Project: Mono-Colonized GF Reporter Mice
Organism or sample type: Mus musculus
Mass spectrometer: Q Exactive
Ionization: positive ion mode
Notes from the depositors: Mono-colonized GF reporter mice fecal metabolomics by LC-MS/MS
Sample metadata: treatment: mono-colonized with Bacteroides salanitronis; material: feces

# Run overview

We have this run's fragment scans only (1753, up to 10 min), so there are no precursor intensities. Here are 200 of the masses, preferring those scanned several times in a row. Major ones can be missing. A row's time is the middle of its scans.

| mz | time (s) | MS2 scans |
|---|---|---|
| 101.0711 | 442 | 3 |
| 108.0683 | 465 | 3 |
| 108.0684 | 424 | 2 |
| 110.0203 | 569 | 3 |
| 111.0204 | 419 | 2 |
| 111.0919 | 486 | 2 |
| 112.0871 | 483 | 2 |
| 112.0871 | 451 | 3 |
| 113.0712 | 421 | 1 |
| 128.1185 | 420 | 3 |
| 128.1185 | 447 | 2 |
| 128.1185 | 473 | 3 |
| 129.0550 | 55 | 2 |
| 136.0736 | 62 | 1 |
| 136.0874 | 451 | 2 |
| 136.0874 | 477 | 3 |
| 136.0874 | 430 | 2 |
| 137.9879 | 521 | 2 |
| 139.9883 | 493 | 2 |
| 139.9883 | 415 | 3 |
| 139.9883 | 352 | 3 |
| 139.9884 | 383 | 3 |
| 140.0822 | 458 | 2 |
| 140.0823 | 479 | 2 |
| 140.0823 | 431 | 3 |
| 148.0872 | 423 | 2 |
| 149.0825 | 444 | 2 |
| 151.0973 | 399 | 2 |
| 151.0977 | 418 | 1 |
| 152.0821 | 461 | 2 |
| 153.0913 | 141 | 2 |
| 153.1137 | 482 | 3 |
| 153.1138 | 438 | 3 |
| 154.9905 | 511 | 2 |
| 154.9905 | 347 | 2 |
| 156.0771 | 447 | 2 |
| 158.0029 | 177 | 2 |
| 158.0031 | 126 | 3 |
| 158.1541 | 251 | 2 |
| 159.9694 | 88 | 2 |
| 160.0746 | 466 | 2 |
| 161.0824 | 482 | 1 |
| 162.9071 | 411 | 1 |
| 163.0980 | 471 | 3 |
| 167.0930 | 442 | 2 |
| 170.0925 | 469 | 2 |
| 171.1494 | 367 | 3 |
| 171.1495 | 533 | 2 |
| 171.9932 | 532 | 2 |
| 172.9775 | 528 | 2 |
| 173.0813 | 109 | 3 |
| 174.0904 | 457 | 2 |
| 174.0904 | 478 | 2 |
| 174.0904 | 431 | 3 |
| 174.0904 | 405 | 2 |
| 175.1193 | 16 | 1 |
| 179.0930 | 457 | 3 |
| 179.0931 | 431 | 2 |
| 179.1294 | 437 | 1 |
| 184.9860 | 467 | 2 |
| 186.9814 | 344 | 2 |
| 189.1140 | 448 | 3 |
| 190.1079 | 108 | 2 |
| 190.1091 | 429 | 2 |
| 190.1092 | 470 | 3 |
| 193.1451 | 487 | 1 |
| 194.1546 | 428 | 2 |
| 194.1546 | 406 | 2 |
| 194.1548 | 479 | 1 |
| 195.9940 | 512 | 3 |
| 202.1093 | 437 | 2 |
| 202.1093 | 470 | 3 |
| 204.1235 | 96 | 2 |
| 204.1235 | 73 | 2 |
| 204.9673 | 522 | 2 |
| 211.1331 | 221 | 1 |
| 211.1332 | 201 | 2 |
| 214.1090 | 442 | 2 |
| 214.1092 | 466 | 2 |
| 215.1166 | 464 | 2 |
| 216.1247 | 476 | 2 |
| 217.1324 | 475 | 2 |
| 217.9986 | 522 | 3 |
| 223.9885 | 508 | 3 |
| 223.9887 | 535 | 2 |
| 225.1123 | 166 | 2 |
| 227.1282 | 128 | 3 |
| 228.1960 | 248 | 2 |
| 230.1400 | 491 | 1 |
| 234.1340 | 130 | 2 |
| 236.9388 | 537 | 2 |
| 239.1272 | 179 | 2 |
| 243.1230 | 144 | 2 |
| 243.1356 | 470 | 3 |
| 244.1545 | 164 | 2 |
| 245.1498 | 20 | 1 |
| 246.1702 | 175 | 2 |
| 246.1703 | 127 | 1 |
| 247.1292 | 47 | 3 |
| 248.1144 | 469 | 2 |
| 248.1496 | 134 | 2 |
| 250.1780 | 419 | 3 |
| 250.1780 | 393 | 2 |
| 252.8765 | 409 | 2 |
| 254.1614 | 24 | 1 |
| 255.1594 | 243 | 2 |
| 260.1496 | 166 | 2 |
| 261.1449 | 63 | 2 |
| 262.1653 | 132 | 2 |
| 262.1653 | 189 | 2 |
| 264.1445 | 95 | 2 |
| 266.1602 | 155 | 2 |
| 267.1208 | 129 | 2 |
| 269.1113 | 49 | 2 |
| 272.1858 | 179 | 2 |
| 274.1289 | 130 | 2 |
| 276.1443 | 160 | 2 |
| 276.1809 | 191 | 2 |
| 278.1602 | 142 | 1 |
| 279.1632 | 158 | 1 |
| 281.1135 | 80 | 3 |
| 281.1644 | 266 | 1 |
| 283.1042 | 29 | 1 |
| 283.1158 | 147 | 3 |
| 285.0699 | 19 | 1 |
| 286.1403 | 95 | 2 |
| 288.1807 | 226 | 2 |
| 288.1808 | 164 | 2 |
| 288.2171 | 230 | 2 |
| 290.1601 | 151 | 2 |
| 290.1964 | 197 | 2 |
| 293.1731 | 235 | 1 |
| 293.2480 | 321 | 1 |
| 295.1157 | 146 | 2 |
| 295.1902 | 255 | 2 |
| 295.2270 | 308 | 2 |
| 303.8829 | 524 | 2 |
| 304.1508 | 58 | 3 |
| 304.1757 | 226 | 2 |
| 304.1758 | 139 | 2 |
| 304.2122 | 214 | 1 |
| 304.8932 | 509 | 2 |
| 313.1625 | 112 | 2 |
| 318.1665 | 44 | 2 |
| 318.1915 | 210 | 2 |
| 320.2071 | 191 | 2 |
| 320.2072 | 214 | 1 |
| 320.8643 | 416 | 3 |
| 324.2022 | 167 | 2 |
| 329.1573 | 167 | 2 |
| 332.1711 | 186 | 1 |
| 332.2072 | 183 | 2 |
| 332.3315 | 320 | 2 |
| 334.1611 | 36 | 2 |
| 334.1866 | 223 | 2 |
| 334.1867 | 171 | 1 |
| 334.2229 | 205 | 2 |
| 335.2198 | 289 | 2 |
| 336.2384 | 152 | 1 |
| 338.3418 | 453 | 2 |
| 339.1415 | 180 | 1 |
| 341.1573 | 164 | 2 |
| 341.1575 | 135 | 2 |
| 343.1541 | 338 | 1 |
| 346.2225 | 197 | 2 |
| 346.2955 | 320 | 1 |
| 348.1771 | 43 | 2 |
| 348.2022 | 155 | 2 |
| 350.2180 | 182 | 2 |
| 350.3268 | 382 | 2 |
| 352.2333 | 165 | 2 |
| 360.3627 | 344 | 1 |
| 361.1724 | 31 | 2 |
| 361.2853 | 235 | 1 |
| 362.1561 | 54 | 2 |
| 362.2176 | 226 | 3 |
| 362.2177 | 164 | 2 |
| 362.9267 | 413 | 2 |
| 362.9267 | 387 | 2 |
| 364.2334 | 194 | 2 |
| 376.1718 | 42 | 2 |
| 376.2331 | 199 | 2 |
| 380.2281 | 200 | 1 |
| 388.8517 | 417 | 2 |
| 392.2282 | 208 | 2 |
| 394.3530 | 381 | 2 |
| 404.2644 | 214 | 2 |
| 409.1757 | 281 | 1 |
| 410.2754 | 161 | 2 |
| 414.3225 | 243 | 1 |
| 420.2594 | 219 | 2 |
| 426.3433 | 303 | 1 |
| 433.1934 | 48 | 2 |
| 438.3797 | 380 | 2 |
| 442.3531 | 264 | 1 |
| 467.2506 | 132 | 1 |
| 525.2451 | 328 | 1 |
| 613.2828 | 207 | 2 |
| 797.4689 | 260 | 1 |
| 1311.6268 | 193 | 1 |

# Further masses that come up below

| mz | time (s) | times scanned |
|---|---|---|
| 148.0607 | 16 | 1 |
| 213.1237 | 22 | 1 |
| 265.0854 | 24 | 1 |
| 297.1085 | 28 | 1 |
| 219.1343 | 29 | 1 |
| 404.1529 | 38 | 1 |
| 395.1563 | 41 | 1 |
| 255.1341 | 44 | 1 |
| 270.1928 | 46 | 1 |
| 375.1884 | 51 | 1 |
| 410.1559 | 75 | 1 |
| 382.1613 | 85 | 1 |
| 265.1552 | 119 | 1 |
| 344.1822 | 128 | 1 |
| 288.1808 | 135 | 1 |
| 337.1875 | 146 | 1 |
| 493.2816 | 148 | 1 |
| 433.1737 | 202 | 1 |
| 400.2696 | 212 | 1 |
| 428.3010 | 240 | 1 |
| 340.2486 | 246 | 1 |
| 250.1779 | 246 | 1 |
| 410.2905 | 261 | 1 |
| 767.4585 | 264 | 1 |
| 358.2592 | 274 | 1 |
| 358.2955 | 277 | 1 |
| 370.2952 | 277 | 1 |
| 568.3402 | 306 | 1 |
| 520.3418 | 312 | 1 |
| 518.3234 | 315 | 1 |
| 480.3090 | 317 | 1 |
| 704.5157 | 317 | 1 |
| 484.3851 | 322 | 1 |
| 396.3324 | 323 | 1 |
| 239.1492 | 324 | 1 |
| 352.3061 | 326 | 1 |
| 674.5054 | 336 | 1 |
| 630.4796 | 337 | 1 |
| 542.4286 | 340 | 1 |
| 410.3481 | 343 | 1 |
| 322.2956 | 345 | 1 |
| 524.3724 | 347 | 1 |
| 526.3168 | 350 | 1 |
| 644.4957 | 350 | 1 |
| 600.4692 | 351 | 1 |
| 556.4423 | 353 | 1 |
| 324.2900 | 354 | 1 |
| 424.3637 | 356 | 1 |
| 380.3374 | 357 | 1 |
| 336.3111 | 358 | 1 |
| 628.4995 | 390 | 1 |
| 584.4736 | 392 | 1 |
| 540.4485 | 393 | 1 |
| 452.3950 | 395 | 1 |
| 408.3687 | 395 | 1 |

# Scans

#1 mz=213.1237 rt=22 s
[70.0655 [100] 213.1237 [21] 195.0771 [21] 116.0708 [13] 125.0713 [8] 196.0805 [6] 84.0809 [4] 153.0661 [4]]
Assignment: Likely Pro-Pro, O=C(O)C1CCCN1C(=O)C1CCCN1 or a close isomer (C10H16N2O3, [M+H]+). Likely class: Carboxylic acids and derivatives.
Peaks: 70.0655 C4H8N+; 116.0708 C5H10NO2+ (C5H7NO lost); 125.0713 C6H9N2O+ (C4H8O2 lost); 213.1237 C10H17N2O3+ precursor

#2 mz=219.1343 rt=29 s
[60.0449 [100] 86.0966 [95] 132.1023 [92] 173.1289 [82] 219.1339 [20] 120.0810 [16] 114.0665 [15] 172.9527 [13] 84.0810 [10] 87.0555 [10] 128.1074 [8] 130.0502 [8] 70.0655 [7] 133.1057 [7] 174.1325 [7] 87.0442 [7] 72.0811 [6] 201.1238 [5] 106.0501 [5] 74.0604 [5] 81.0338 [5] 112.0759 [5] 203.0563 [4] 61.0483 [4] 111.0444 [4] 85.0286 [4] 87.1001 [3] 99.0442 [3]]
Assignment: Level 2: Serylleucine | C9H18N2O4 | [M+H]+ | CC(C)CC(NC(=O)C(N)CO)C(=O)O The spectrum does not separate it from Ser-Ile (CCC(C)C(NC(=O)C(N)CO)C(=O)O). Class: Organic acids and derivatives > Carboxylic acids and derivatives.
Peaks: 60.0449 C2H6NO+; 70.0655 C4H8N+; 72.0811 C4H10N+; 74.0604 C3H8NO+; 84.0810 C5H10N+; 86.0966 C5H12N+; 87.0555 C3H7N2O+; 128.1074 C7H14NO+ (C2H5NO3 lost); 132.1023 C6H14NO2+ (C3H5NO2 lost); 173.1289 C8H17N2O2+ (CH2O2 lost); 201.1238 C9H17N2O3+ (H2O lost); 219.1339 C9H19N2O4+ precursor

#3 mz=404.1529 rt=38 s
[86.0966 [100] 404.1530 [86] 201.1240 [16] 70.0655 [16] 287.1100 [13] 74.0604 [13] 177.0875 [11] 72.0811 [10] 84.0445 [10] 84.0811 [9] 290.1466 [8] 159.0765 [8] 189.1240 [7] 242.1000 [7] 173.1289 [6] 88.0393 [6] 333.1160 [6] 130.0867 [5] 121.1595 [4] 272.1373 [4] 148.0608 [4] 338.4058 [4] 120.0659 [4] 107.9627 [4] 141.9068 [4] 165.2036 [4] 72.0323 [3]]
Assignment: [M+Na]+ of C15H27NO10; a weak lead is CC(C)(COC1OC(CO)C(O)C(O)C1O)C(O)C(=O)NCCC(=O)O or something close to it. Another ion of the same compound would help confirm this.
Peaks: 70.0655 C4H8N+; 72.0811 C4H10N+; 74.0604 C3H8NO+; 84.0445 C4H6NO+; 84.0811 C5H10N+; 86.0966 C5H12N+; 88.0393 C3H6NO2+; 130.0867 C6H12NO2+; 148.0608 C5H10NO4+; 242.1000 C9H17NNaO5+; 287.1100 C11H20NaO7+; 333.1160 C12H22NaO9+ (C3H5NO lost); 404.1530 C15H27NNaO10+ precursor

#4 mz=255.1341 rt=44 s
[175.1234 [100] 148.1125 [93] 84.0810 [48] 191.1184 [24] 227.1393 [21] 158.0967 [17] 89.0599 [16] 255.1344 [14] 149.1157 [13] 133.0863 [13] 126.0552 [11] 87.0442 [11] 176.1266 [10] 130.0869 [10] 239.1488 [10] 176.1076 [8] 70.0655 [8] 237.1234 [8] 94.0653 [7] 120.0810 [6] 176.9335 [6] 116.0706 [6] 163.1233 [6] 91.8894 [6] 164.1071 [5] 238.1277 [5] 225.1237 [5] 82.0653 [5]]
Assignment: Tentatively pyrraline, NC(CCCCn1c(C=O)ccc1CO)C(=O)O (C12H18N2O4, [M+H]+). Likely class: Carboxylic acids and derivatives.
Peaks: 70.0655 C4H8N+; 82.0653 C5H8N+; 84.0810 C5H10N+; 87.0442 C4H7O2+; 89.0599 C4H9O2+; 94.0653 C6H8N+; 116.0706 C5H10NO2+; 120.0810 C8H10N+; 126.0552 C6H8NO2+; 130.0869 C6H12NO2+; 133.0863 C6H13O3+; 148.1125 C10H14N+; 158.0967 C11H12N+; 163.1233 C10H15N2+ (C2H4O4 lost); 164.1071 C10H14NO+ (C2H5NO3 lost); 175.1234 C11H15N2+ (CH4O4 lost); 176.1076 C11H14NO+ (CH5NO3 lost); 191.1184 C11H15N2O+ (CH2O2 + H2O lost); 225.1237 C11H17N2O3+ (CH2O lost); 227.1393 C11H19N2O3+ (CO lost); 237.1234 C12H17N2O3+ (H2O lost); 255.1344 C12H19N2O4+ precursor
Chance of each structure for C12H18N2O4 [M+H]+: 0.53 pyrraline, NC(CCCCn1c(C=O)ccc1CO)C(=O)O; 0.47 none of these

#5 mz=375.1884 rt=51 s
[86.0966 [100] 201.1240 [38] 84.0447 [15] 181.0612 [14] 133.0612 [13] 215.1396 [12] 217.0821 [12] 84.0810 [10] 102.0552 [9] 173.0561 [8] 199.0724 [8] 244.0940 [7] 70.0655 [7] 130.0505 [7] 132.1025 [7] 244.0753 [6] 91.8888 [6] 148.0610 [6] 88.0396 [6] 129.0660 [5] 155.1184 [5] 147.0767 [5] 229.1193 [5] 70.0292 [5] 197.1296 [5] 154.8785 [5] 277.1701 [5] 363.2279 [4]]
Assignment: [M+H]+ of C15H26N4O7; a weak lead is Leu-Glu-Asn, CC(C)CC(N)C(=O)NC(CCC(=O)O)C(=O)NC(CC(N)=O)C(=O)O or something close to it. Likely class: Polypeptides.
Peaks: 70.0292 C3H4NO+; 70.0655 C4H8N+; 84.0447 C4H6NO+; 84.0810 C5H10N+; 86.0966 C5H12N+; 88.0396 C3H6NO2+; 102.0552 C4H8NO2+; 129.0660 C5H9N2O2+; 130.0505 C5H8NO3+; 132.1025 C6H14NO2+; 133.0612 C4H9N2O3+; 147.0767 C5H11N2O3+; 148.0610 C5H10NO4+; 155.1184 C8H15N2O+; 173.0561 C6H9N2O4+; 181.0612 C8H9N2O3+; 197.1296 C10H17N2O2+; 199.0724 C8H11N2O4+; 201.1240 C9H17N2O3+; 215.1396 C10H19N2O3+; 217.0821 C8H13N2O5+; 229.1193 C10H17N2O4+; 244.0940 C9H14N3O5+
Chance of each structure for C15H26N4O7 [M+H]+: 0.05 Leu-Glu-Asn, CC(C)CC(N)C(=O)NC(CCC(=O)O)C(=O)NC(CC(N)=O)C(=O)O; 0.03 Leu-Asp-Gln, CC(C)CC(N)C(=O)NC(CC(=O)O)C(=O)NC(CCC(N)=O)C(=O)O; 0.03 Ile-Glu-Asn, CCC(C)C(N)C(=O)NC(CCC(=O)O)C(=O)NC(CC(N)=O)C(=O)O; 0.89 none of these

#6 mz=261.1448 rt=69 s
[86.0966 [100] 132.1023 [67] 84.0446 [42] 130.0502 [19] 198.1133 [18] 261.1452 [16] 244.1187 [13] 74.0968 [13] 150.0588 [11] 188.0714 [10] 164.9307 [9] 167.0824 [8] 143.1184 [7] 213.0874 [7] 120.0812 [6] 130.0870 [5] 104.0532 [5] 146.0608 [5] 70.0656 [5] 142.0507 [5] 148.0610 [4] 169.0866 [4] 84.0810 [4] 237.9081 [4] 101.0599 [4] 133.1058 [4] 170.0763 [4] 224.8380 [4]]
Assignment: Formula C11H20N2O5, ion [M+H]+. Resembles gamma-Glutamylleucine (CC(C)CC(N=C(O)CCC(N)C(=O)O)C(=O)O) but not peak for peak; possibly an isomer. Compound class: Organic acids and derivatives > Carboxylic acids and derivatives.
Peaks: 84.0446 C4H6NO+; 86.0966 C5H12N+; 130.0502 C5H8NO3+; 132.1023 C6H14NO2+; 142.0507 C6H8NO3+; 169.0866 C9H13O3+ (C2H8N2O2 lost); 198.1133 C10H16NO3+ (CH5NO2 lost); 244.1187 C11H18NO5+ (NH3 lost); 261.1452 C11H21N2O5+ precursor

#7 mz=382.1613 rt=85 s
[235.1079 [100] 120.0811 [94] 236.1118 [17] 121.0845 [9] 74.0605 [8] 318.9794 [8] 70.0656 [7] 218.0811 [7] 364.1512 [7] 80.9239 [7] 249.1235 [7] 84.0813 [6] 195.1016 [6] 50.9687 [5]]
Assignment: [M+H]+ of C17H23N3O7; a weak lead is Asp-Phe-Thr, CC(O)C(NC(=O)C(Cc1ccccc1)NC(=O)C(N)CC(=O)O)C(=O)O or something close to it. Likely class: Polypeptides.
Peaks: 70.0656 C4H8N+; 74.0605 C3H8NO+; 84.0813 C5H10N+; 120.0811 C8H10N+; 195.1016 C11H15O3+; 218.0811 C12H12NO3+; 235.1079 C12H15N2O3+; 249.1235 C13H17N2O3+; 364.1512 C17H22N3O6+ (H2O lost)
Chance of each structure for C17H23N3O7 [M+H]+: 0.24 Asp-Phe-Thr, CC(O)C(NC(=O)C(Cc1ccccc1)NC(=O)C(N)CC(=O)O)C(=O)O; 0.09 Phe-Asp-Thr, CC(O)C(NC(=O)C(CC(=O)O)NC(=O)C(N)Cc1ccccc1)C(=O)O; 0.67 none of these

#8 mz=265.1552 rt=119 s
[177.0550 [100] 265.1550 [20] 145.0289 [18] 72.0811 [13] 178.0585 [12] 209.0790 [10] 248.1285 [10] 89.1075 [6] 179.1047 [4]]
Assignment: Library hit: Feruloylputrescine; C14H20N2O3; [M+H]+; COc1cc(C=CC(=O)NCCCCN)ccc1O. Class: Phenylpropanoids and polyketides / Cinnamic acids and derivatives.
Peaks: 72.0811 C4H10N+ from *CCCCN; 89.1075 C4H13N2+ from *NCCCCN; 145.0289 C9H5O2+; 177.0550 C10H9O3+ feruloyl acylium; 248.1285 C14H18NO3+ (NH3 lost); 265.1550 C14H21N2O3+ precursor

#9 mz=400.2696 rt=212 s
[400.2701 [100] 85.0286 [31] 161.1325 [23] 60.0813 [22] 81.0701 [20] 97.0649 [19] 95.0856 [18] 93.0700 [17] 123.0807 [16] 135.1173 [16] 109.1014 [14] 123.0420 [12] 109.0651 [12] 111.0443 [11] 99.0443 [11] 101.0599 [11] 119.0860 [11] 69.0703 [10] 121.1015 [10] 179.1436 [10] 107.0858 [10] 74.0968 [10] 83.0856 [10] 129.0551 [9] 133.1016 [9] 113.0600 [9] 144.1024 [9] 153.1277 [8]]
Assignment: Level 3: CAR 14:2;O2 | C21H37NO6 | [M+H]+.
Peaks: 60.0813 C3H10N+; 69.0703 C5H9+; 74.0968 C4H12N+; 81.0701 C6H9+; 83.0856 C6H11+; 85.0286 C4H5O2+; 93.0700 C7H9+; 95.0856 C7H11+; 97.0649 C6H9O+; 99.0443 C5H7O2+; 101.0599 C5H9O2+; 107.0858 C8H11+; 109.0651 C7H9O+; 109.1014 C8H13+; 111.0443 C6H7O2+; 113.0600 C6H9O2+; 119.0860 C9H11+; 121.1015 C9H13+; 123.0807 C8H11O+; 129.0551 C6H9O3+; 133.1016 C10H13+; 135.1173 C10H15+; 144.1024 C7H14NO2+; 153.1277 C10H17O+; 161.1325 C12H17+; 179.1436 C12H19O+; 400.2701 C21H38NO6+ precursor

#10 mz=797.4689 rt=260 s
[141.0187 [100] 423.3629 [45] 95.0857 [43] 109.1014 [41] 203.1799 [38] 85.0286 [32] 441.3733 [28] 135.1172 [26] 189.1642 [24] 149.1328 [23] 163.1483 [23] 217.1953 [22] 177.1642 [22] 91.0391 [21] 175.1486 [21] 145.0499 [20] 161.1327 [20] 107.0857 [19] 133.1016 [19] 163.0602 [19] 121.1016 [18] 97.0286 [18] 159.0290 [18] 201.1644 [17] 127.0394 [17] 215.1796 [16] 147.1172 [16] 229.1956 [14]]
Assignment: [M+H]+ of C42H68O14; a weak lead is Soyasaponin III, CC1(C)CC(O)C2(C)CCC3(C)C(=CCC4C5(C)CCC(OC6OC(C(=O)O)C(O)C(O)C6OC6OC(CO)C(O)C(O)C6O)C(C)(CO)C5CCC43C)C2C1 or something close to it.
Peaks: 85.0286 C4H5O2+; 91.0391 C3H7O3+; 95.0857 C7H11+; 97.0286 C5H5O2+; 107.0857 C8H11+; 109.1014 C8H13+; 121.1016 C9H13+; 127.0394 C6H7O3+; 133.1016 C10H13+; 135.1172 C10H15+; 141.0187 C6H5O4+; 145.0499 C6H9O4+; 147.1172 C11H15+; 149.1328 C11H17+; 159.0290 C6H7O5+; 161.1327 C12H17+; 163.0602 C6H11O5+; 163.1483 C12H19+; 175.1486 C13H19+; 177.1642 C13H21+; 189.1642 C14H21+; 201.1644 C15H21+; 203.1799 C15H23+; 215.1796 C16H23+; 217.1953 C16H25+; 229.1956 C17H25+; 423.3629 C30H47O+; 441.3733 C30H49O2+
Chance of each structure for C42H68O14 [M+H]+: 0.29 Soyasaponin III, CC1(C)CC(O)C2(C)CCC3(C)C(=CCC4C5(C)CCC(OC6OC(C(=O)O)C(O)C(O)C6OC6OC(CO)C(O)C(O)C6O)C(C)(CO)C5CCC43C)C2C1; 0.71 none of these

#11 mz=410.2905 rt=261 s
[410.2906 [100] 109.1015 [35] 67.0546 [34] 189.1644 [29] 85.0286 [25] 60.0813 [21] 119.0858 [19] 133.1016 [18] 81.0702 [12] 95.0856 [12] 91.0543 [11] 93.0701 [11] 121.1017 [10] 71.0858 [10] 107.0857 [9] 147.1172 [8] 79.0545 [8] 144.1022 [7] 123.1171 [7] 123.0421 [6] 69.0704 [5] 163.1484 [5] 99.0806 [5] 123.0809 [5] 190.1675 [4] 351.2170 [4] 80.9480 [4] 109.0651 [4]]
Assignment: Fragments are those of a acylcarnitine. Mass fits CAR 16:3;O, C23H39NO5, as [M+H]+. The places of the oxygens and of any double bond are not determined.
Peaks: 60.0813 C3H10N+; 67.0546 C5H7+; 69.0704 C5H9+; 71.0858 C5H11+; 79.0545 C6H7+; 81.0702 C6H9+; 85.0286 C4H5O2+; 91.0543 C7H7+; 93.0701 C7H9+; 95.0856 C7H11+; 99.0806 C6H11O+; 107.0857 C8H11+; 109.0651 C7H9O+; 109.1015 C8H13+; 119.0858 C9H11+; 121.1017 C9H13+; 123.0809 C8H11O+; 123.1171 C9H15+; 133.1016 C10H13+; 144.1022 C7H14NO2+; 147.1172 C11H15+; 163.1484 C12H19+; 189.1644 C14H21+; 351.2170 C20H31O5+ (C3H9N lost); 410.2906 C23H40NO5+ precursor

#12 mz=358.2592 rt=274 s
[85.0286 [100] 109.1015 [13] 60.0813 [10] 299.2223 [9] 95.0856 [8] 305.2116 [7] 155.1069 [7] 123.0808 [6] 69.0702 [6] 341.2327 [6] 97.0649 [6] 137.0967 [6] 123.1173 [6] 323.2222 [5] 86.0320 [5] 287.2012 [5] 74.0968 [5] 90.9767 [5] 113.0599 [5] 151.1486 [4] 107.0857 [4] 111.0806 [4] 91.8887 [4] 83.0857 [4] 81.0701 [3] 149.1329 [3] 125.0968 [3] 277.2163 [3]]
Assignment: Lipid: CAR 12:1;O (C19H35NO5, [M+H]+).
Peaks: 60.0813 C3H10N+; 69.0702 C5H9+; 74.0968 C4H12N+; 85.0286 C4H5O2+; 95.0856 C7H11+; 97.0649 C6H9O+; 107.0857 C8H11+; 109.1015 C8H13+; 111.0806 C7H11O+; 113.0599 C6H9O2+; 123.0808 C8H11O+; 123.1173 C9H15+; 137.0967 C9H13O+; 151.1486 C11H19+; 155.1069 C9H15O2+; 287.2012 C19H27O2+; 299.2223 C17H31O4+ (C2H5NO lost); 305.2116 C19H29O3+ (2 H2O + NH3 lost); 323.2222 C19H31O4+ (H2O + NH3 lost); 341.2327 C19H33O5+ (NH3 lost)

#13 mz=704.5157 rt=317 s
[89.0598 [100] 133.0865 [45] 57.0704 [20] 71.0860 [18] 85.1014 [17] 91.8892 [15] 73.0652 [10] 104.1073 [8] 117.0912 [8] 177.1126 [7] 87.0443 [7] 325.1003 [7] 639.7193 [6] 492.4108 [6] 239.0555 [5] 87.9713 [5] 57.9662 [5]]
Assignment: [M+NH4]+ of C34H70O13; a weak lead is CCCCCCCCCCOCCOCCOCCOCCOCCOCCOCCOCCOCCOCCOCCOCCO or something close to it. Likely class: Organooxygen compounds.
Peaks: 57.0704 C4H9+; 71.0860 C5H11+; 73.0652 C4H9O+; 85.1014 C6H13+; 87.0443 C4H7O2+; 89.0598 C4H9O2+; 117.0912 C6H13O2+; 133.0865 C6H13O3+; 177.1126 C8H17O4+; 239.0555 C11H11O6+

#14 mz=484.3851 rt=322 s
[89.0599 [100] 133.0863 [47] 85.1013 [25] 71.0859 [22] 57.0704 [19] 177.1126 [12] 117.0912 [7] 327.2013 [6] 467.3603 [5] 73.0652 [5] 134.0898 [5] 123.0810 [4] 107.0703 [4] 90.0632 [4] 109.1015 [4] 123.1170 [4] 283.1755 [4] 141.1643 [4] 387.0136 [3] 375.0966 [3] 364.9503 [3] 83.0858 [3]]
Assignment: [M+NH4]+ of C24H50O8; a weak lead is CCCCCCCCCCOCCOCCOCCOCCOCCOCCOCCO or something close to it. Likely class: Organooxygen compounds.
Peaks: 57.0704 C4H9+; 71.0859 C5H11+; 73.0652 C4H9O+; 85.1013 C6H13+; 89.0599 C4H9O2+; 107.0703 C4H11O3+; 117.0912 C6H13O2+; 123.0810 C8H11O+; 133.0863 C6H13O3+; 177.1126 C8H17O4+; 327.2013 C14H31O8+; 467.3603 C24H51O8+ (NH3 lost)

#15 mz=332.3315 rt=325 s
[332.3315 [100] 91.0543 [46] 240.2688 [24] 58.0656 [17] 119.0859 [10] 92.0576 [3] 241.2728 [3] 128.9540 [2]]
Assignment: [M]+ of C23H42N: Benzyl-dimethyl-tetradecylammonium, CCCCCCCCCCCCCC[N+](C)(C)Cc1ccccc1, or an isomer much like it. Likely class: Benzene and substituted derivatives.
Peaks: 58.0656 C3H8N+; 91.0543 C7H7+; 119.0859 C9H11+; 240.2688 C16H34N+ (C7H8 lost); 332.3315 C23H42N+ precursor

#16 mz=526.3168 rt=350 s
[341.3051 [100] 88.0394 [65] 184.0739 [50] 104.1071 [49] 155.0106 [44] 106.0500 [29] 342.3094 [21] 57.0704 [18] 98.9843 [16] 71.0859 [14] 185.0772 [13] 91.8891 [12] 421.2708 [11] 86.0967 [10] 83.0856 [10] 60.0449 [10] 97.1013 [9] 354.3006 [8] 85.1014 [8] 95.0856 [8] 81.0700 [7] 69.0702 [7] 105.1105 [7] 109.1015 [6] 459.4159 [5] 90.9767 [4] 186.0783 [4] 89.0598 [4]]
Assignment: Tentatively the lipid LPS 18:0 (C24H48NO9P, [M+H]+).
Peaks: 57.0704 C4H9+; 60.0449 C2H6NO+; 69.0702 C5H9+; 71.0859 C5H11+; 81.0700 C6H9+; 83.0856 C6H11+; 85.1014 C6H13+; 86.0967 C5H12N+; 88.0394 C3H6NO2+; 89.0598 C4H9O2+; 95.0856 C7H11+; 97.1013 C7H13+; 98.9843 H4O4P+; 104.1071 C5H14NO+; 106.0500 C3H8NO3+; 109.1015 C8H13+; 155.0106 C3H8O5P+; 184.0739 C5H15NO4P+; 341.3051 C21H41O3+; 354.3006 C21H40NO3+; 421.2708 C21H42O6P+

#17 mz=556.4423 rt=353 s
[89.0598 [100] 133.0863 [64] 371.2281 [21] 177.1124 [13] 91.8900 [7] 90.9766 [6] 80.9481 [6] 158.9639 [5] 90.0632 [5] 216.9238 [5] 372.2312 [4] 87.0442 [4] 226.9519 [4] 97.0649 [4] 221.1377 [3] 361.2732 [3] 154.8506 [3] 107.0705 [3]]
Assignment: Likely Octaethylene glycol monododecyl ether, CCCCCCCCCCCCOCCOCCOCCOCCOCCOCCOCCOCCO or a close isomer (C28H58O9, [M+NH4]+). Likely class: Organooxygen compounds.
Peaks: 87.0442 C4H7O2+; 89.0598 C4H9O2+; 133.0863 C6H13O3+; 177.1124 C8H17O4+; 371.2281 C16H35O9+

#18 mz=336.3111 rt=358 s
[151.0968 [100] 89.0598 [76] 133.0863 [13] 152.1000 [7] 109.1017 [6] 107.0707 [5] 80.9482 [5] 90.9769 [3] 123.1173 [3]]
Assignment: Likely Triethylene Glycol Monododecyl Ether, CCCCCCCCCCCCOCCOCCOCCO or a close isomer (C18H38O4, [M+NH4]+). Likely class: Organooxygen compounds.
Peaks: 107.0707 C4H11O3+; 109.1017 C8H13+; 151.0968 C6H15O4+

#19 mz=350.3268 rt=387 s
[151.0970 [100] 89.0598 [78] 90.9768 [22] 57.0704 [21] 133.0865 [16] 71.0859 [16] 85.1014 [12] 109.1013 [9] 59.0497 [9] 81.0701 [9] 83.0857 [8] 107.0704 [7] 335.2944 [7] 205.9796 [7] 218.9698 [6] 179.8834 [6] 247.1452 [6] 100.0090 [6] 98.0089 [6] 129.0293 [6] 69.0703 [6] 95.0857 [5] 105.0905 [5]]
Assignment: [M+NH4]+ of C19H40O4; a weak lead is 2-[2-(2-tridecoxyethoxy)ethoxy]ethanol, CCCCCCCCCCCCCOCCOCCOCCO or something close to it. Likely class: Organooxygen compounds.
Peaks: 57.0704 C4H9+; 59.0497 C3H7O+; 69.0703 C5H9+; 71.0859 C5H11+; 81.0701 C6H9+; 83.0857 C6H11+; 85.1014 C6H13+; 95.0857 C7H11+; 105.0905 C5H13O2+; 107.0704 C4H11O3+; 109.1013 C8H13+; 151.0970 C6H15O4+

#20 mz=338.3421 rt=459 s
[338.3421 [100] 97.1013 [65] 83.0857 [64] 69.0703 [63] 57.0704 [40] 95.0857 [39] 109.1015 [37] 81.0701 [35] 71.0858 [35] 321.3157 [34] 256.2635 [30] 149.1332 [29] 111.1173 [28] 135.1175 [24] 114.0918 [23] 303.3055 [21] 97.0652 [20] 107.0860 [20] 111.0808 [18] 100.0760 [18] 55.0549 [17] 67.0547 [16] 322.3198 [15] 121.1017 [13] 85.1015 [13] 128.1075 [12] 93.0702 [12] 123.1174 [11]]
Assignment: C22H43NO, seen as [M+H]+: FA 22:1 amide. (fatty acid amide).
Peaks: 55.0549 C4H7+; 57.0704 C4H9+; 67.0547 C5H7+; 69.0703 C5H9+; 71.0858 C5H11+; 81.0701 C6H9+; 83.0857 C6H11+; 85.1015 C6H13+; 93.0702 C7H9+; 95.0857 C7H11+; 97.0652 C6H9O+; 97.1013 C7H13+; 100.0760 C5H10NO+; 107.0860 C8H11+; 109.1015 C8H13+; 111.0808 C7H11O+; 111.1173 C8H15+; 114.0918 C6H12NO+; 121.1017 C9H13+; 123.1174 C9H15+; 128.1075 C7H14NO+; 135.1175 C10H15+; 149.1332 C11H17+; 303.3055 C22H39+ (H2O + NH3 lost); 321.3157 C22H41O+ (NH3 lost); 338.3421 C22H44NO+ precursor

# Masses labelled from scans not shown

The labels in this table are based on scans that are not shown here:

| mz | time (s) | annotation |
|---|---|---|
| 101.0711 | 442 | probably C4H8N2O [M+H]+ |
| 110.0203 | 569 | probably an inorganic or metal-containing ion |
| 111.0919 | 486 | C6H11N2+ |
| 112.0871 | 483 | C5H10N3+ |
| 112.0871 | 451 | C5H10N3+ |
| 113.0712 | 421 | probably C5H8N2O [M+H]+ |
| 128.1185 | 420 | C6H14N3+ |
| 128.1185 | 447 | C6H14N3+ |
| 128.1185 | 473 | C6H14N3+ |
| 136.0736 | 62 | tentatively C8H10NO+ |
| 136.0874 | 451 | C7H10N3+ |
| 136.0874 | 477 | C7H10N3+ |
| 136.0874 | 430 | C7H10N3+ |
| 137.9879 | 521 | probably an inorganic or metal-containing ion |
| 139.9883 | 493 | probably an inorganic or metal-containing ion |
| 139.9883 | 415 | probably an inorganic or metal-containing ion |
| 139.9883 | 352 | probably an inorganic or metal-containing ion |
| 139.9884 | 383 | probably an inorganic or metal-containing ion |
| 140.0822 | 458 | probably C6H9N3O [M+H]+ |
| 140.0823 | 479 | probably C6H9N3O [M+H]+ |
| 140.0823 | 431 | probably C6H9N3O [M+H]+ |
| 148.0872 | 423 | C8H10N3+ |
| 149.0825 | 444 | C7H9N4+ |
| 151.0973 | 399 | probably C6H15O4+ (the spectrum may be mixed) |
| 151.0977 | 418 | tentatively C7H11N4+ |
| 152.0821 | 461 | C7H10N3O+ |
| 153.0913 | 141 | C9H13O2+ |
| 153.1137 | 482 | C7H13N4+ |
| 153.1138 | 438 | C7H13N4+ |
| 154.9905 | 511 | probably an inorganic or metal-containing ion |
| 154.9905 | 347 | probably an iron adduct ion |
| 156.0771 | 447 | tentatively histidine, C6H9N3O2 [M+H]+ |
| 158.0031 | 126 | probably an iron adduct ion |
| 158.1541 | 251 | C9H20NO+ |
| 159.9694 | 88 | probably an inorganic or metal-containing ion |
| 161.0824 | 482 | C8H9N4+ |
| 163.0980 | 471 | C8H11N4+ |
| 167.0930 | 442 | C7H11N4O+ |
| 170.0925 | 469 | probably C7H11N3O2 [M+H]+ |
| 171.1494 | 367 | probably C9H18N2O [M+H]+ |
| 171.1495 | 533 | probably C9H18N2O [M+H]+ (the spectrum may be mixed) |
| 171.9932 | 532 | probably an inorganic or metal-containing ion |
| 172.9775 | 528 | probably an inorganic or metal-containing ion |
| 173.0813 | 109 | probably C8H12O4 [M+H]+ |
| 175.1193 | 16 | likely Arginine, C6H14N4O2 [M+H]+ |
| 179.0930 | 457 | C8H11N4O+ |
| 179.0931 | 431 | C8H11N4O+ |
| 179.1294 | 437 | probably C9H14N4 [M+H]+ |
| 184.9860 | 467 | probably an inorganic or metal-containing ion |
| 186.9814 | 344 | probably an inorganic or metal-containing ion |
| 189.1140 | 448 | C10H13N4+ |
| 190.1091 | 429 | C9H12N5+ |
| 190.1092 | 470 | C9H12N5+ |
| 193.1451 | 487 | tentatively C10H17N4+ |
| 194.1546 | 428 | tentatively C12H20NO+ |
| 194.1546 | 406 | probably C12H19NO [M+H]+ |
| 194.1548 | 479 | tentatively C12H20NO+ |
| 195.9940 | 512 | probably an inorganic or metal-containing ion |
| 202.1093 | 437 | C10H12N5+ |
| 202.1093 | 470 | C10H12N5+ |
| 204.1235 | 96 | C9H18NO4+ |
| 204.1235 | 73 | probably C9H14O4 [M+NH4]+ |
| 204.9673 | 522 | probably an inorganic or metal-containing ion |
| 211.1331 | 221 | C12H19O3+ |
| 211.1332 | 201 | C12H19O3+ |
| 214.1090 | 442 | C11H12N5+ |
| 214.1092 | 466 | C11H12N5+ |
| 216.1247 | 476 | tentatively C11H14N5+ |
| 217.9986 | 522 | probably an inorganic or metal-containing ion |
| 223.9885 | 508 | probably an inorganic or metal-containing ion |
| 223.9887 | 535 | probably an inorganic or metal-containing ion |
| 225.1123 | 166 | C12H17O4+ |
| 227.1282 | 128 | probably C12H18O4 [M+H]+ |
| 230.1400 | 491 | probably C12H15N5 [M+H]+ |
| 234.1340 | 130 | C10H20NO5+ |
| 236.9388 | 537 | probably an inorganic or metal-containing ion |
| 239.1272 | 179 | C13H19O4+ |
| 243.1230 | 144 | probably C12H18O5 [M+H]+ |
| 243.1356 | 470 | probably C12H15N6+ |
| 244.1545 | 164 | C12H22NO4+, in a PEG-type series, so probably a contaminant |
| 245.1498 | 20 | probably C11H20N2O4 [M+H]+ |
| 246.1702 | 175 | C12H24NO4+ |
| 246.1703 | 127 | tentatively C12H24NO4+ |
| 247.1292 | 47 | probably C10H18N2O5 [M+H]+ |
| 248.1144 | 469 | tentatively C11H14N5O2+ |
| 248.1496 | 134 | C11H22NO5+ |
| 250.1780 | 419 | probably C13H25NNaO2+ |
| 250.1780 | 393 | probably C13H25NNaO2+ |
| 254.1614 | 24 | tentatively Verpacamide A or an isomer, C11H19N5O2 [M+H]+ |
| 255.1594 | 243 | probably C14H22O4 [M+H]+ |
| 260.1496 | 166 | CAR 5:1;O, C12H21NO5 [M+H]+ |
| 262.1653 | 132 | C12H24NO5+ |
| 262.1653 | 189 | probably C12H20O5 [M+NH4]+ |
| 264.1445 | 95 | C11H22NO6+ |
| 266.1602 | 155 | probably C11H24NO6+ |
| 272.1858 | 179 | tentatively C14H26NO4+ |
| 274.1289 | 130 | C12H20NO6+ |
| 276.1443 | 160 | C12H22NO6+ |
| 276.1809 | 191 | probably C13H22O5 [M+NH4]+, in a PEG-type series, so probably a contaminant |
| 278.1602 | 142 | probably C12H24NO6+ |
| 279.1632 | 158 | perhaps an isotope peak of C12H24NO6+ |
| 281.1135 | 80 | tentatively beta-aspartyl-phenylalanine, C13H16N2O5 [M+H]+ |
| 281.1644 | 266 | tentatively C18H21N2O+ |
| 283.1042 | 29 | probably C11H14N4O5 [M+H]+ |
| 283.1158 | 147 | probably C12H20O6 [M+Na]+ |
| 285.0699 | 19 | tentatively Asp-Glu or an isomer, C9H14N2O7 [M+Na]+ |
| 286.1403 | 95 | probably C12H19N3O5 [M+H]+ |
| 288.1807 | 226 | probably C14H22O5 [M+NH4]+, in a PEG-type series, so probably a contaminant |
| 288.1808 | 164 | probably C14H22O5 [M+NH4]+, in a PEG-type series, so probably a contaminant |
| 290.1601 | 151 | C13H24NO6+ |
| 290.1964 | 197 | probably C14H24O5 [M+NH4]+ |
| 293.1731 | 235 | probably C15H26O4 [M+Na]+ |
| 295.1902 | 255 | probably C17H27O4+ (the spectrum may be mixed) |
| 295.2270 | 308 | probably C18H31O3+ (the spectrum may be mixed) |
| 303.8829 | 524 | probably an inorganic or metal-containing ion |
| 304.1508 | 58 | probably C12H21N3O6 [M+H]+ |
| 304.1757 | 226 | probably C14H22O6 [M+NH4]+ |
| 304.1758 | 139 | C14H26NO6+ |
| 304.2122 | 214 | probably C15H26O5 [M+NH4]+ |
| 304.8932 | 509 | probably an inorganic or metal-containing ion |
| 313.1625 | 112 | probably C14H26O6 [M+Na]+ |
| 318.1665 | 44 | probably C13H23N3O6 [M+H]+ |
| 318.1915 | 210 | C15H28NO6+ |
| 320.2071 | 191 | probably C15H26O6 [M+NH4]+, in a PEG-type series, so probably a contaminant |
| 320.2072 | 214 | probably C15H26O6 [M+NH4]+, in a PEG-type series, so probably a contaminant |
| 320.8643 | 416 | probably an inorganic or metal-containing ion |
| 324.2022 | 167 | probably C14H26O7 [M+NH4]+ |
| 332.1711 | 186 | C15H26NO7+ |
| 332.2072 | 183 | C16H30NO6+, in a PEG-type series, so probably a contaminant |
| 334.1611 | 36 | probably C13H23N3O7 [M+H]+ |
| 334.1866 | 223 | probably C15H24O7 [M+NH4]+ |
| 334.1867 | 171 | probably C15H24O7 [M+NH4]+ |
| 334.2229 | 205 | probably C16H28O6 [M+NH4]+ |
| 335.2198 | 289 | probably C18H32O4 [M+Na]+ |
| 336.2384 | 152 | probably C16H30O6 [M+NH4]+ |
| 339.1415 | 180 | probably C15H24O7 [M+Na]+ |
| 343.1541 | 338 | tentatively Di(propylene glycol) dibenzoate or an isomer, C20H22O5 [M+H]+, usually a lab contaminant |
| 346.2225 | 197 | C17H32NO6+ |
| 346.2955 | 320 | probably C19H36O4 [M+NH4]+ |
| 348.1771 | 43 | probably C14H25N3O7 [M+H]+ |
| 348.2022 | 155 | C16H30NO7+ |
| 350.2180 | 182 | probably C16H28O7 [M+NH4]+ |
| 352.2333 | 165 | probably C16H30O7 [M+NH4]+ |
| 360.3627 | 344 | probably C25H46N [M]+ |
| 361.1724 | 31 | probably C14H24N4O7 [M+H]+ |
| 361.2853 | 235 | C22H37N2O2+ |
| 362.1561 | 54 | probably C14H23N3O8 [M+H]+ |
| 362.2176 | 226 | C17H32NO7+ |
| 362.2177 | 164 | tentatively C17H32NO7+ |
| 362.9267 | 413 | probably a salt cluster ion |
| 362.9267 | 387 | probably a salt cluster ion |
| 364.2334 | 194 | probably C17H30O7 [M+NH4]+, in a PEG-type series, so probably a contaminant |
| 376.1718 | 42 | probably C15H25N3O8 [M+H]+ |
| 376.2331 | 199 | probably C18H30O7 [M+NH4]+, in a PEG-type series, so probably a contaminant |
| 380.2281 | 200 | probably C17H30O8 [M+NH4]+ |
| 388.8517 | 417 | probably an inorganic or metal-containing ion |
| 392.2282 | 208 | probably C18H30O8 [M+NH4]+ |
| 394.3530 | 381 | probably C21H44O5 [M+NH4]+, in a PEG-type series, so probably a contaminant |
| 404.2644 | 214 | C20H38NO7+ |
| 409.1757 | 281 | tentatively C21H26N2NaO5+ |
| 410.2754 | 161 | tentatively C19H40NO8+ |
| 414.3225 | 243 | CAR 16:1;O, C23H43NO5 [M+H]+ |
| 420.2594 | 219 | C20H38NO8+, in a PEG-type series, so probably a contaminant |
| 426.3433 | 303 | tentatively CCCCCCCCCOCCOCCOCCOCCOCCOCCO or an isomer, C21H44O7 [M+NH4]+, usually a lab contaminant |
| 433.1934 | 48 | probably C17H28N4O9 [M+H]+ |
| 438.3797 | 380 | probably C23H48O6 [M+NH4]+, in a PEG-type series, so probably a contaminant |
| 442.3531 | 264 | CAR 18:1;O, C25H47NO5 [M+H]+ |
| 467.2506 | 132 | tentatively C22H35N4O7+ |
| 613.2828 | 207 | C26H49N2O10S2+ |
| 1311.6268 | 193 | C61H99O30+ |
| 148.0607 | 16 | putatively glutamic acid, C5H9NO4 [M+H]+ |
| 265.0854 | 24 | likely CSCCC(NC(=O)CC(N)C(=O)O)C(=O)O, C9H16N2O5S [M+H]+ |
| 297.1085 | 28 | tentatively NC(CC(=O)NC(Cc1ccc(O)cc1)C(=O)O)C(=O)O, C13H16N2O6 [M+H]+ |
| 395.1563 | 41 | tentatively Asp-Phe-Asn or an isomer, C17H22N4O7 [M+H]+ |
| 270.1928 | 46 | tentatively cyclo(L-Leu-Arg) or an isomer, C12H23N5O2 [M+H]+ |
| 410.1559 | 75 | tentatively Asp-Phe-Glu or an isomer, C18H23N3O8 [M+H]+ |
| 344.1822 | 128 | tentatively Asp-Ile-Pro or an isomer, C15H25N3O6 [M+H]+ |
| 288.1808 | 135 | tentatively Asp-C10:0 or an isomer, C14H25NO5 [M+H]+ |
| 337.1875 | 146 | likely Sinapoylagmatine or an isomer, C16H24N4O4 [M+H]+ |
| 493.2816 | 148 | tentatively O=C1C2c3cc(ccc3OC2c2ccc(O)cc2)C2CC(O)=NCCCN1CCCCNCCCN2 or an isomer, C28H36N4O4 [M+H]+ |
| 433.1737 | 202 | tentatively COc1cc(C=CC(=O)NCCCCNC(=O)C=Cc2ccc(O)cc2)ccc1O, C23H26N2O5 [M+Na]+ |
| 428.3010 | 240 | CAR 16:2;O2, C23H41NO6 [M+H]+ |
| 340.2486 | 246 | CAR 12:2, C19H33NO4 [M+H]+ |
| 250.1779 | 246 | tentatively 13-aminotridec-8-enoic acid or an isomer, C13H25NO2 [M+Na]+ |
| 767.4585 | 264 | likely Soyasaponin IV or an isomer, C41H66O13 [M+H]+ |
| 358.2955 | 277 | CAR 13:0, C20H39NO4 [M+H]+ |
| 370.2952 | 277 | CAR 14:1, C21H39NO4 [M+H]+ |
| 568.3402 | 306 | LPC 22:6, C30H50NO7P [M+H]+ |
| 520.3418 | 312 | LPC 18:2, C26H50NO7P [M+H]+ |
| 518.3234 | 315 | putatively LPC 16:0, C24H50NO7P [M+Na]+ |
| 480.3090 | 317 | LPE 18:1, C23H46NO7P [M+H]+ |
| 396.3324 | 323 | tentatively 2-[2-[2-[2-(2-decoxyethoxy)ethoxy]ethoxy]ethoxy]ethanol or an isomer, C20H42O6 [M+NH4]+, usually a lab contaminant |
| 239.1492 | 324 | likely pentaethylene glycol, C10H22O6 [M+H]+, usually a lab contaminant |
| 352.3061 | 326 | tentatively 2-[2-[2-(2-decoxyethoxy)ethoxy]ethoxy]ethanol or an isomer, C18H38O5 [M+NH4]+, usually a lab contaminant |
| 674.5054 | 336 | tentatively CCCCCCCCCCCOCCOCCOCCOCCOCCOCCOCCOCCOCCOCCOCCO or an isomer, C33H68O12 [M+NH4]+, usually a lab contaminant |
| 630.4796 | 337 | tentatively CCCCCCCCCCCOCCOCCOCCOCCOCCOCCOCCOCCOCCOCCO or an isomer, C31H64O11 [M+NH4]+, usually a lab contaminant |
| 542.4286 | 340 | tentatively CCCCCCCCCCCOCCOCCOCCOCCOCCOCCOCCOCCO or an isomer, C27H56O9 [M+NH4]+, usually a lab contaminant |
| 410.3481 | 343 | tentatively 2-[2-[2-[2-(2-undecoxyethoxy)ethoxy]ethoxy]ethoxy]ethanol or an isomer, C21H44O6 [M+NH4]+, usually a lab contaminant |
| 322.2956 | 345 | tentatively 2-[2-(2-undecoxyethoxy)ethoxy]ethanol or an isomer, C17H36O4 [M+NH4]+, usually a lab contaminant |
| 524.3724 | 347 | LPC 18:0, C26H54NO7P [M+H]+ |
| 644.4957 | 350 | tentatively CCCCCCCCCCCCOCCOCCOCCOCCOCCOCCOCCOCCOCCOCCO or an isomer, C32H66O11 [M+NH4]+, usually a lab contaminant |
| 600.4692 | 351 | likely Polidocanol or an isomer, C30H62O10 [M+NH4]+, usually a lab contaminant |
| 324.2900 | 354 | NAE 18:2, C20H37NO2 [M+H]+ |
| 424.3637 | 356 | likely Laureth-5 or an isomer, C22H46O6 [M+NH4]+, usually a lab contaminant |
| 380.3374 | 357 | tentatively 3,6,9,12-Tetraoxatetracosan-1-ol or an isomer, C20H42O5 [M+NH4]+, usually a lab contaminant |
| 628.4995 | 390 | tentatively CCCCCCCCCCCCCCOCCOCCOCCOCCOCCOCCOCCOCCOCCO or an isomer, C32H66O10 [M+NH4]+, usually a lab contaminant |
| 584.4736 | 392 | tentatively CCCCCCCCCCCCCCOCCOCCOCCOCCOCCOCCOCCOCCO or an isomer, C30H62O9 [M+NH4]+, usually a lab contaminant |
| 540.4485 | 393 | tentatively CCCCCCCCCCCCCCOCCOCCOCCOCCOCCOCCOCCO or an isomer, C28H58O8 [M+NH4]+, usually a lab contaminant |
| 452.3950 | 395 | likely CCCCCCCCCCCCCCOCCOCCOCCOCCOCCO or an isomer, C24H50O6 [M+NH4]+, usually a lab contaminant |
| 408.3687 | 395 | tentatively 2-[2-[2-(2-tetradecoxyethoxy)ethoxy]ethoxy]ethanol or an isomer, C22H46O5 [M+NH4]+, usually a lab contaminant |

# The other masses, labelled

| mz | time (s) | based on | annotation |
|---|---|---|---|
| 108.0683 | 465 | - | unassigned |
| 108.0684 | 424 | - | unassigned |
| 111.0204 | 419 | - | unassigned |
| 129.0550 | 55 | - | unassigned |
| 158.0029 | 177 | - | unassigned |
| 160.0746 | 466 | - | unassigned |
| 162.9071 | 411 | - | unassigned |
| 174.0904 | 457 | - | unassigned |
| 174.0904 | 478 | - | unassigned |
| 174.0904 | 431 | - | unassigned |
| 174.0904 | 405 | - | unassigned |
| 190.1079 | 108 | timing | probably [M+NH4]+ of the molecule that gives 173.0813 (C8H12O4) |
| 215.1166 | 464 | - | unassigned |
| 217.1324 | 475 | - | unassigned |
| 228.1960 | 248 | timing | probably [M+H]+ of the molecule that gives 250.1779 (tentatively 13-aminotridec-8-enoic acid or an isomer) |
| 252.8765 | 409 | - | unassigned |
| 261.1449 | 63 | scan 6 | tentatively gamma-Glutamylleucine or an isomer, C11H20N2O5 [M+H]+ |
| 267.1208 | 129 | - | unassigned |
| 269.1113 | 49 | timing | probably [M+Na]+ of the molecule that gives 247.1292 (C10H18N2O5) |
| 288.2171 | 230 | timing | probably [M+NH4]+ of the molecule that gives 293.1731 (C15H26O4) |
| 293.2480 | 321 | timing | probably [M+H-2H2O]+ of the molecule that gives 346.2955 (C19H36O4) |
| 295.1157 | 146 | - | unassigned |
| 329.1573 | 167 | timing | probably [M+Na]+ of the molecule that gives 324.2022 (C14H26O7) |
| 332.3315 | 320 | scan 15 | Benzyl-dimethyl-tetradecylammonium or an isomer, C23H42N [M]+, usually a lab contaminant |
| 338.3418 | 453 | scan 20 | putatively FA 22:1 amide, C22H43NO [M+H]+, usually a lab contaminant |
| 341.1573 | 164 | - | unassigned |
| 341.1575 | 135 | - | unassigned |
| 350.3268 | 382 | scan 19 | tentatively 2-[2-(2-tridecoxyethoxy)ethoxy]ethanol or an isomer, C19H40O4 [M+NH4]+, usually a lab contaminant |
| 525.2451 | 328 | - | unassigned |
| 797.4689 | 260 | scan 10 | tentatively Soyasaponin III or an isomer, C42H68O14 [M+H]+ |
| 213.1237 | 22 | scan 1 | likely Pro-Pro or an isomer, C10H16N2O3 [M+H]+ |
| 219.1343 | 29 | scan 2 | putatively Serylleucine or an isomer, C9H18N2O4 [M+H]+ |
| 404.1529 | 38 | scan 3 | tentatively CC(C)(COC1OC(CO)C(O)C(O)C1O)C(O)C(=O)NCCC(=O)O or an isomer, C15H27NO10 [M+Na]+ |
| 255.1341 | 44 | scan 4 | tentatively pyrraline, C12H18N2O4 [M+H]+ |
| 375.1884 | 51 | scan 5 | tentatively Leu-Glu-Asn or an isomer, C15H26N4O7 [M+H]+ |
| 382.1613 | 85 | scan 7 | tentatively Asp-Phe-Thr or an isomer, C17H23N3O7 [M+H]+ |
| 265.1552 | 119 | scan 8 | putatively Feruloylputrescine, C14H20N2O3 [M+H]+ |
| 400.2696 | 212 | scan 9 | CAR 14:2;O2, C21H37NO6 [M+H]+ |
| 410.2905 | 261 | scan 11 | CAR 16:3;O, C23H39NO5 [M+H]+ |
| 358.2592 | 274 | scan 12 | CAR 12:1;O, C19H35NO5 [M+H]+ |
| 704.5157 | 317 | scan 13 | tentatively CCCCCCCCCCOCCOCCOCCOCCOCCOCCOCCOCCOCCOCCOCCOCCO or an isomer, C34H70O13 [M+NH4]+, usually a lab contaminant |
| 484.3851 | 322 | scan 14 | tentatively CCCCCCCCCCOCCOCCOCCOCCOCCOCCOCCO or an isomer, C24H50O8 [M+NH4]+, usually a lab contaminant |
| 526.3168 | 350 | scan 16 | tentatively LPS 18:0, C24H48NO9P [M+H]+ |
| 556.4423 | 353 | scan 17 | likely Octaethylene glycol monododecyl ether or an isomer, C28H58O9 [M+NH4]+, usually a lab contaminant |
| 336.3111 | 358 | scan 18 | likely Triethylene Glycol Monododecyl Ether or an isomer, C18H38O4 [M+NH4]+, usually a lab contaminant |

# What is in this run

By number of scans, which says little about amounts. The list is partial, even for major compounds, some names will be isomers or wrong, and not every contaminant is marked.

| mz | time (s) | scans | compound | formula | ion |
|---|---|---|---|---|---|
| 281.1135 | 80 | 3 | tentatively beta-aspartyl-phenylalanine | C13H16N2O5 | [M+H]+ |
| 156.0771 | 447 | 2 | tentatively histidine | C6H9N3O2 | [M+H]+ |
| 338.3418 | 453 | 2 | putatively FA 22:1 amide, usually a lab contaminant | C22H43NO | [M+H]+ |
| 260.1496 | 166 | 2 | CAR 5:1;O | C12H21NO5 | [M+H]+ |
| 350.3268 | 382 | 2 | tentatively 2-[2-(2-tridecoxyethoxy)ethoxy]ethanol or an isomer, usually a lab contaminant | C19H40O4 | [M+NH4]+ |
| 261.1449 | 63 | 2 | tentatively gamma-Glutamylleucine or an isomer | C11H20N2O5 | [M+H]+ |
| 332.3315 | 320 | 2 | Benzyl-dimethyl-tetradecylammonium or an isomer, usually a lab contaminant | C23H42N | [M]+ |
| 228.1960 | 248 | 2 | tentatively 13-aminotridec-8-enoic acid or an isomer | C13H25NO2 | probably [M+H]+ |
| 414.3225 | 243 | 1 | CAR 16:1;O | C23H43NO5 | [M+H]+ |
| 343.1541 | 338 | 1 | tentatively Di(propylene glycol) dibenzoate or an isomer, usually a lab contaminant | C20H22O5 | [M+H]+ |
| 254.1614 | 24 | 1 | tentatively Verpacamide A or an isomer | C11H19N5O2 | [M+H]+ |
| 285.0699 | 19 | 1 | tentatively Asp-Glu or an isomer | C9H14N2O7 | [M+Na]+ |
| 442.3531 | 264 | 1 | CAR 18:1;O | C25H47NO5 | [M+H]+ |
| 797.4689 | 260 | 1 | tentatively Soyasaponin III or an isomer | C42H68O14 | [M+H]+ |
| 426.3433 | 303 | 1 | tentatively CCCCCCCCCOCCOCCOCCOCCOCCOCCO or an isomer, usually a lab contaminant | C21H44O7 | [M+NH4]+ |
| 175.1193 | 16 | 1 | likely Arginine | C6H14N4O2 | [M+H]+ |
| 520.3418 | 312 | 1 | LPC 18:2 | C26H50NO7P | [M+H]+ |
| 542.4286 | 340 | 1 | tentatively CCCCCCCCCCCOCCOCCOCCOCCOCCOCCOCCOCCO or an isomer, usually a lab contaminant | C27H56O9 | [M+NH4]+ |
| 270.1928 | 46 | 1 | tentatively cyclo(L-Leu-Arg) or an isomer | C12H23N5O2 | [M+H]+ |
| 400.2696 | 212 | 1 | CAR 14:2;O2 | C21H37NO6 | [M+H]+ |
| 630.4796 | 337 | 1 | tentatively CCCCCCCCCCCOCCOCCOCCOCCOCCOCCOCCOCCOCCOCCO or an isomer, usually a lab contaminant | C31H64O11 | [M+NH4]+ |
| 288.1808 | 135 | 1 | tentatively Asp-C10:0 or an isomer | C14H25NO5 | [M+H]+ |
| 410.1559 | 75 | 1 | tentatively Asp-Phe-Glu or an isomer | C18H23N3O8 | [M+H]+ |
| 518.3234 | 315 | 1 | putatively LPC 16:0 | C24H50NO7P | [M+Na]+ |
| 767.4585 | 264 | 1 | likely Soyasaponin IV or an isomer | C41H66O13 | [M+H]+ |
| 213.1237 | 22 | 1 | likely Pro-Pro or an isomer | C10H16N2O3 | [M+H]+ |
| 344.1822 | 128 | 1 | tentatively Asp-Ile-Pro or an isomer | C15H25N3O6 | [M+H]+ |
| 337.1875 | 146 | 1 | likely Sinapoylagmatine or an isomer | C16H24N4O4 | [M+H]+ |
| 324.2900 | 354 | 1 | NAE 18:2 | C20H37NO2 | [M+H]+ |
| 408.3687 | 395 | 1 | tentatively 2-[2-[2-(2-tetradecoxyethoxy)ethoxy]ethoxy]ethanol or an isomer, usually a lab contaminant | C22H46O5 | [M+NH4]+ |
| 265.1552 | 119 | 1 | putatively Feruloylputrescine | C14H20N2O3 | [M+H]+ |
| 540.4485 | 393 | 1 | tentatively CCCCCCCCCCCCCCOCCOCCOCCOCCOCCOCCOCCO or an isomer, usually a lab contaminant | C28H58O8 | [M+NH4]+ |
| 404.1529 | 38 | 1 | tentatively CC(C)(COC1OC(CO)C(O)C(O)C1O)C(O)C(=O)NCCC(=O)O or an isomer | C15H27NO10 | [M+Na]+ |
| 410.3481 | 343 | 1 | tentatively 2-[2-[2-[2-(2-undecoxyethoxy)ethoxy]ethoxy]ethoxy]ethanol or an isomer, usually a lab contaminant | C21H44O6 | [M+NH4]+ |
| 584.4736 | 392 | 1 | tentatively CCCCCCCCCCCCCCOCCOCCOCCOCCOCCOCCOCCOCCO or an isomer, usually a lab contaminant | C30H62O9 | [M+NH4]+ |
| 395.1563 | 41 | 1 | tentatively Asp-Phe-Asn or an isomer | C17H22N4O7 | [M+H]+ |
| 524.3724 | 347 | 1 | LPC 18:0 | C26H54NO7P | [M+H]+ |
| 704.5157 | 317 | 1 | tentatively CCCCCCCCCCOCCOCCOCCOCCOCCOCCOCCOCCOCCOCCOCCOCCO or an isomer, usually a lab contaminant | C34H70O13 | [M+NH4]+ |
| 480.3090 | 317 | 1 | LPE 18:1 | C23H46NO7P | [M+H]+ |
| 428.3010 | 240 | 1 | CAR 16:2;O2 | C23H41NO6 | [M+H]+ |
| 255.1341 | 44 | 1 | tentatively pyrraline | C12H18N2O4 | [M+H]+ |
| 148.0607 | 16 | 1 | putatively glutamic acid | C5H9NO4 | [M+H]+ |
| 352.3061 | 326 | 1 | tentatively 2-[2-[2-(2-decoxyethoxy)ethoxy]ethoxy]ethanol or an isomer, usually a lab contaminant | C18H38O5 | [M+NH4]+ |
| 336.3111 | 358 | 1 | likely Triethylene Glycol Monododecyl Ether or an isomer, usually a lab contaminant | C18H38O4 | [M+NH4]+ |
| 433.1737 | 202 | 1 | tentatively COc1cc(C=CC(=O)NCCCCNC(=O)C=Cc2ccc(O)cc2)ccc1O | C23H26N2O5 | [M+Na]+ |
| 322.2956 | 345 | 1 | tentatively 2-[2-(2-undecoxyethoxy)ethoxy]ethanol or an isomer, usually a lab contaminant | C17H36O4 | [M+NH4]+ |
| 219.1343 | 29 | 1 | putatively Serylleucine or an isomer | C9H18N2O4 | [M+H]+ |
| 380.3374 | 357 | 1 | tentatively 3,6,9,12-Tetraoxatetracosan-1-ol or an isomer, usually a lab contaminant | C20H42O5 | [M+NH4]+ |
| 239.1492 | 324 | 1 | likely pentaethylene glycol, usually a lab contaminant | C10H22O6 | [M+H]+ |
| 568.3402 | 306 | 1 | LPC 22:6 | C30H50NO7P | [M+H]+ |
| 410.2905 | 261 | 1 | CAR 16:3;O | C23H39NO5 | [M+H]+ |
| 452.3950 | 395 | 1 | likely CCCCCCCCCCCCCCOCCOCCOCCOCCOCCO or an isomer, usually a lab contaminant | C24H50O6 | [M+NH4]+ |
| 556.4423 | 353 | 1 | likely Octaethylene glycol monododecyl ether or an isomer, usually a lab contaminant | C28H58O9 | [M+NH4]+ |
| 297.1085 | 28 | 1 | tentatively NC(CC(=O)NC(Cc1ccc(O)cc1)C(=O)O)C(=O)O | C13H16N2O6 | [M+H]+ |
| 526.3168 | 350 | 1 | tentatively LPS 18:0 | C24H48NO9P | [M+H]+ |
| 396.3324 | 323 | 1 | tentatively 2-[2-[2-[2-(2-decoxyethoxy)ethoxy]ethoxy]ethoxy]ethanol or an isomer, usually a lab contaminant | C20H42O6 | [M+NH4]+ |
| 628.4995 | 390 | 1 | tentatively CCCCCCCCCCCCCCOCCOCCOCCOCCOCCOCCOCCOCCOCCO or an isomer, usually a lab contaminant | C32H66O10 | [M+NH4]+ |
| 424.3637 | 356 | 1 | likely Laureth-5 or an isomer, usually a lab contaminant | C22H46O6 | [M+NH4]+ |
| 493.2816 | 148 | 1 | tentatively O=C1C2c3cc(ccc3OC2c2ccc(O)cc2)C2CC(O)=NCCCN1CCCCNCCCN2 or an isomer | C28H36N4O4 | [M+H]+ |
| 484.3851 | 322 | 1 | tentatively CCCCCCCCCCOCCOCCOCCOCCOCCOCCOCCO or an isomer, usually a lab contaminant | C24H50O8 | [M+NH4]+ |
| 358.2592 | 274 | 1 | CAR 12:1;O | C19H35NO5 | [M+H]+ |
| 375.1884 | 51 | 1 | tentatively Leu-Glu-Asn or an isomer | C15H26N4O7 | [M+H]+ |
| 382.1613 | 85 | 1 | tentatively Asp-Phe-Thr or an isomer | C17H23N3O7 | [M+H]+ |
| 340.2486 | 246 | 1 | CAR 12:2 | C19H33NO4 | [M+H]+ |
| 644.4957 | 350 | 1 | tentatively CCCCCCCCCCCCOCCOCCOCCOCCOCCOCCOCCOCCOCCOCCO or an isomer, usually a lab contaminant | C32H66O11 | [M+NH4]+ |
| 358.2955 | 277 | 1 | CAR 13:0 | C20H39NO4 | [M+H]+ |
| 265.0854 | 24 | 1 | likely CSCCC(NC(=O)CC(N)C(=O)O)C(=O)O | C9H16N2O5S | [M+H]+ |
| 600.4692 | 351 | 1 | likely Polidocanol or an isomer, usually a lab contaminant | C30H62O10 | [M+NH4]+ |
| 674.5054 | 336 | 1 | tentatively CCCCCCCCCCCOCCOCCOCCOCCOCCOCCOCCOCCOCCOCCOCCO or an isomer, usually a lab contaminant | C33H68O12 | [M+NH4]+ |
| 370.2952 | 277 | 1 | CAR 14:1 | C21H39NO4 | [M+H]+ |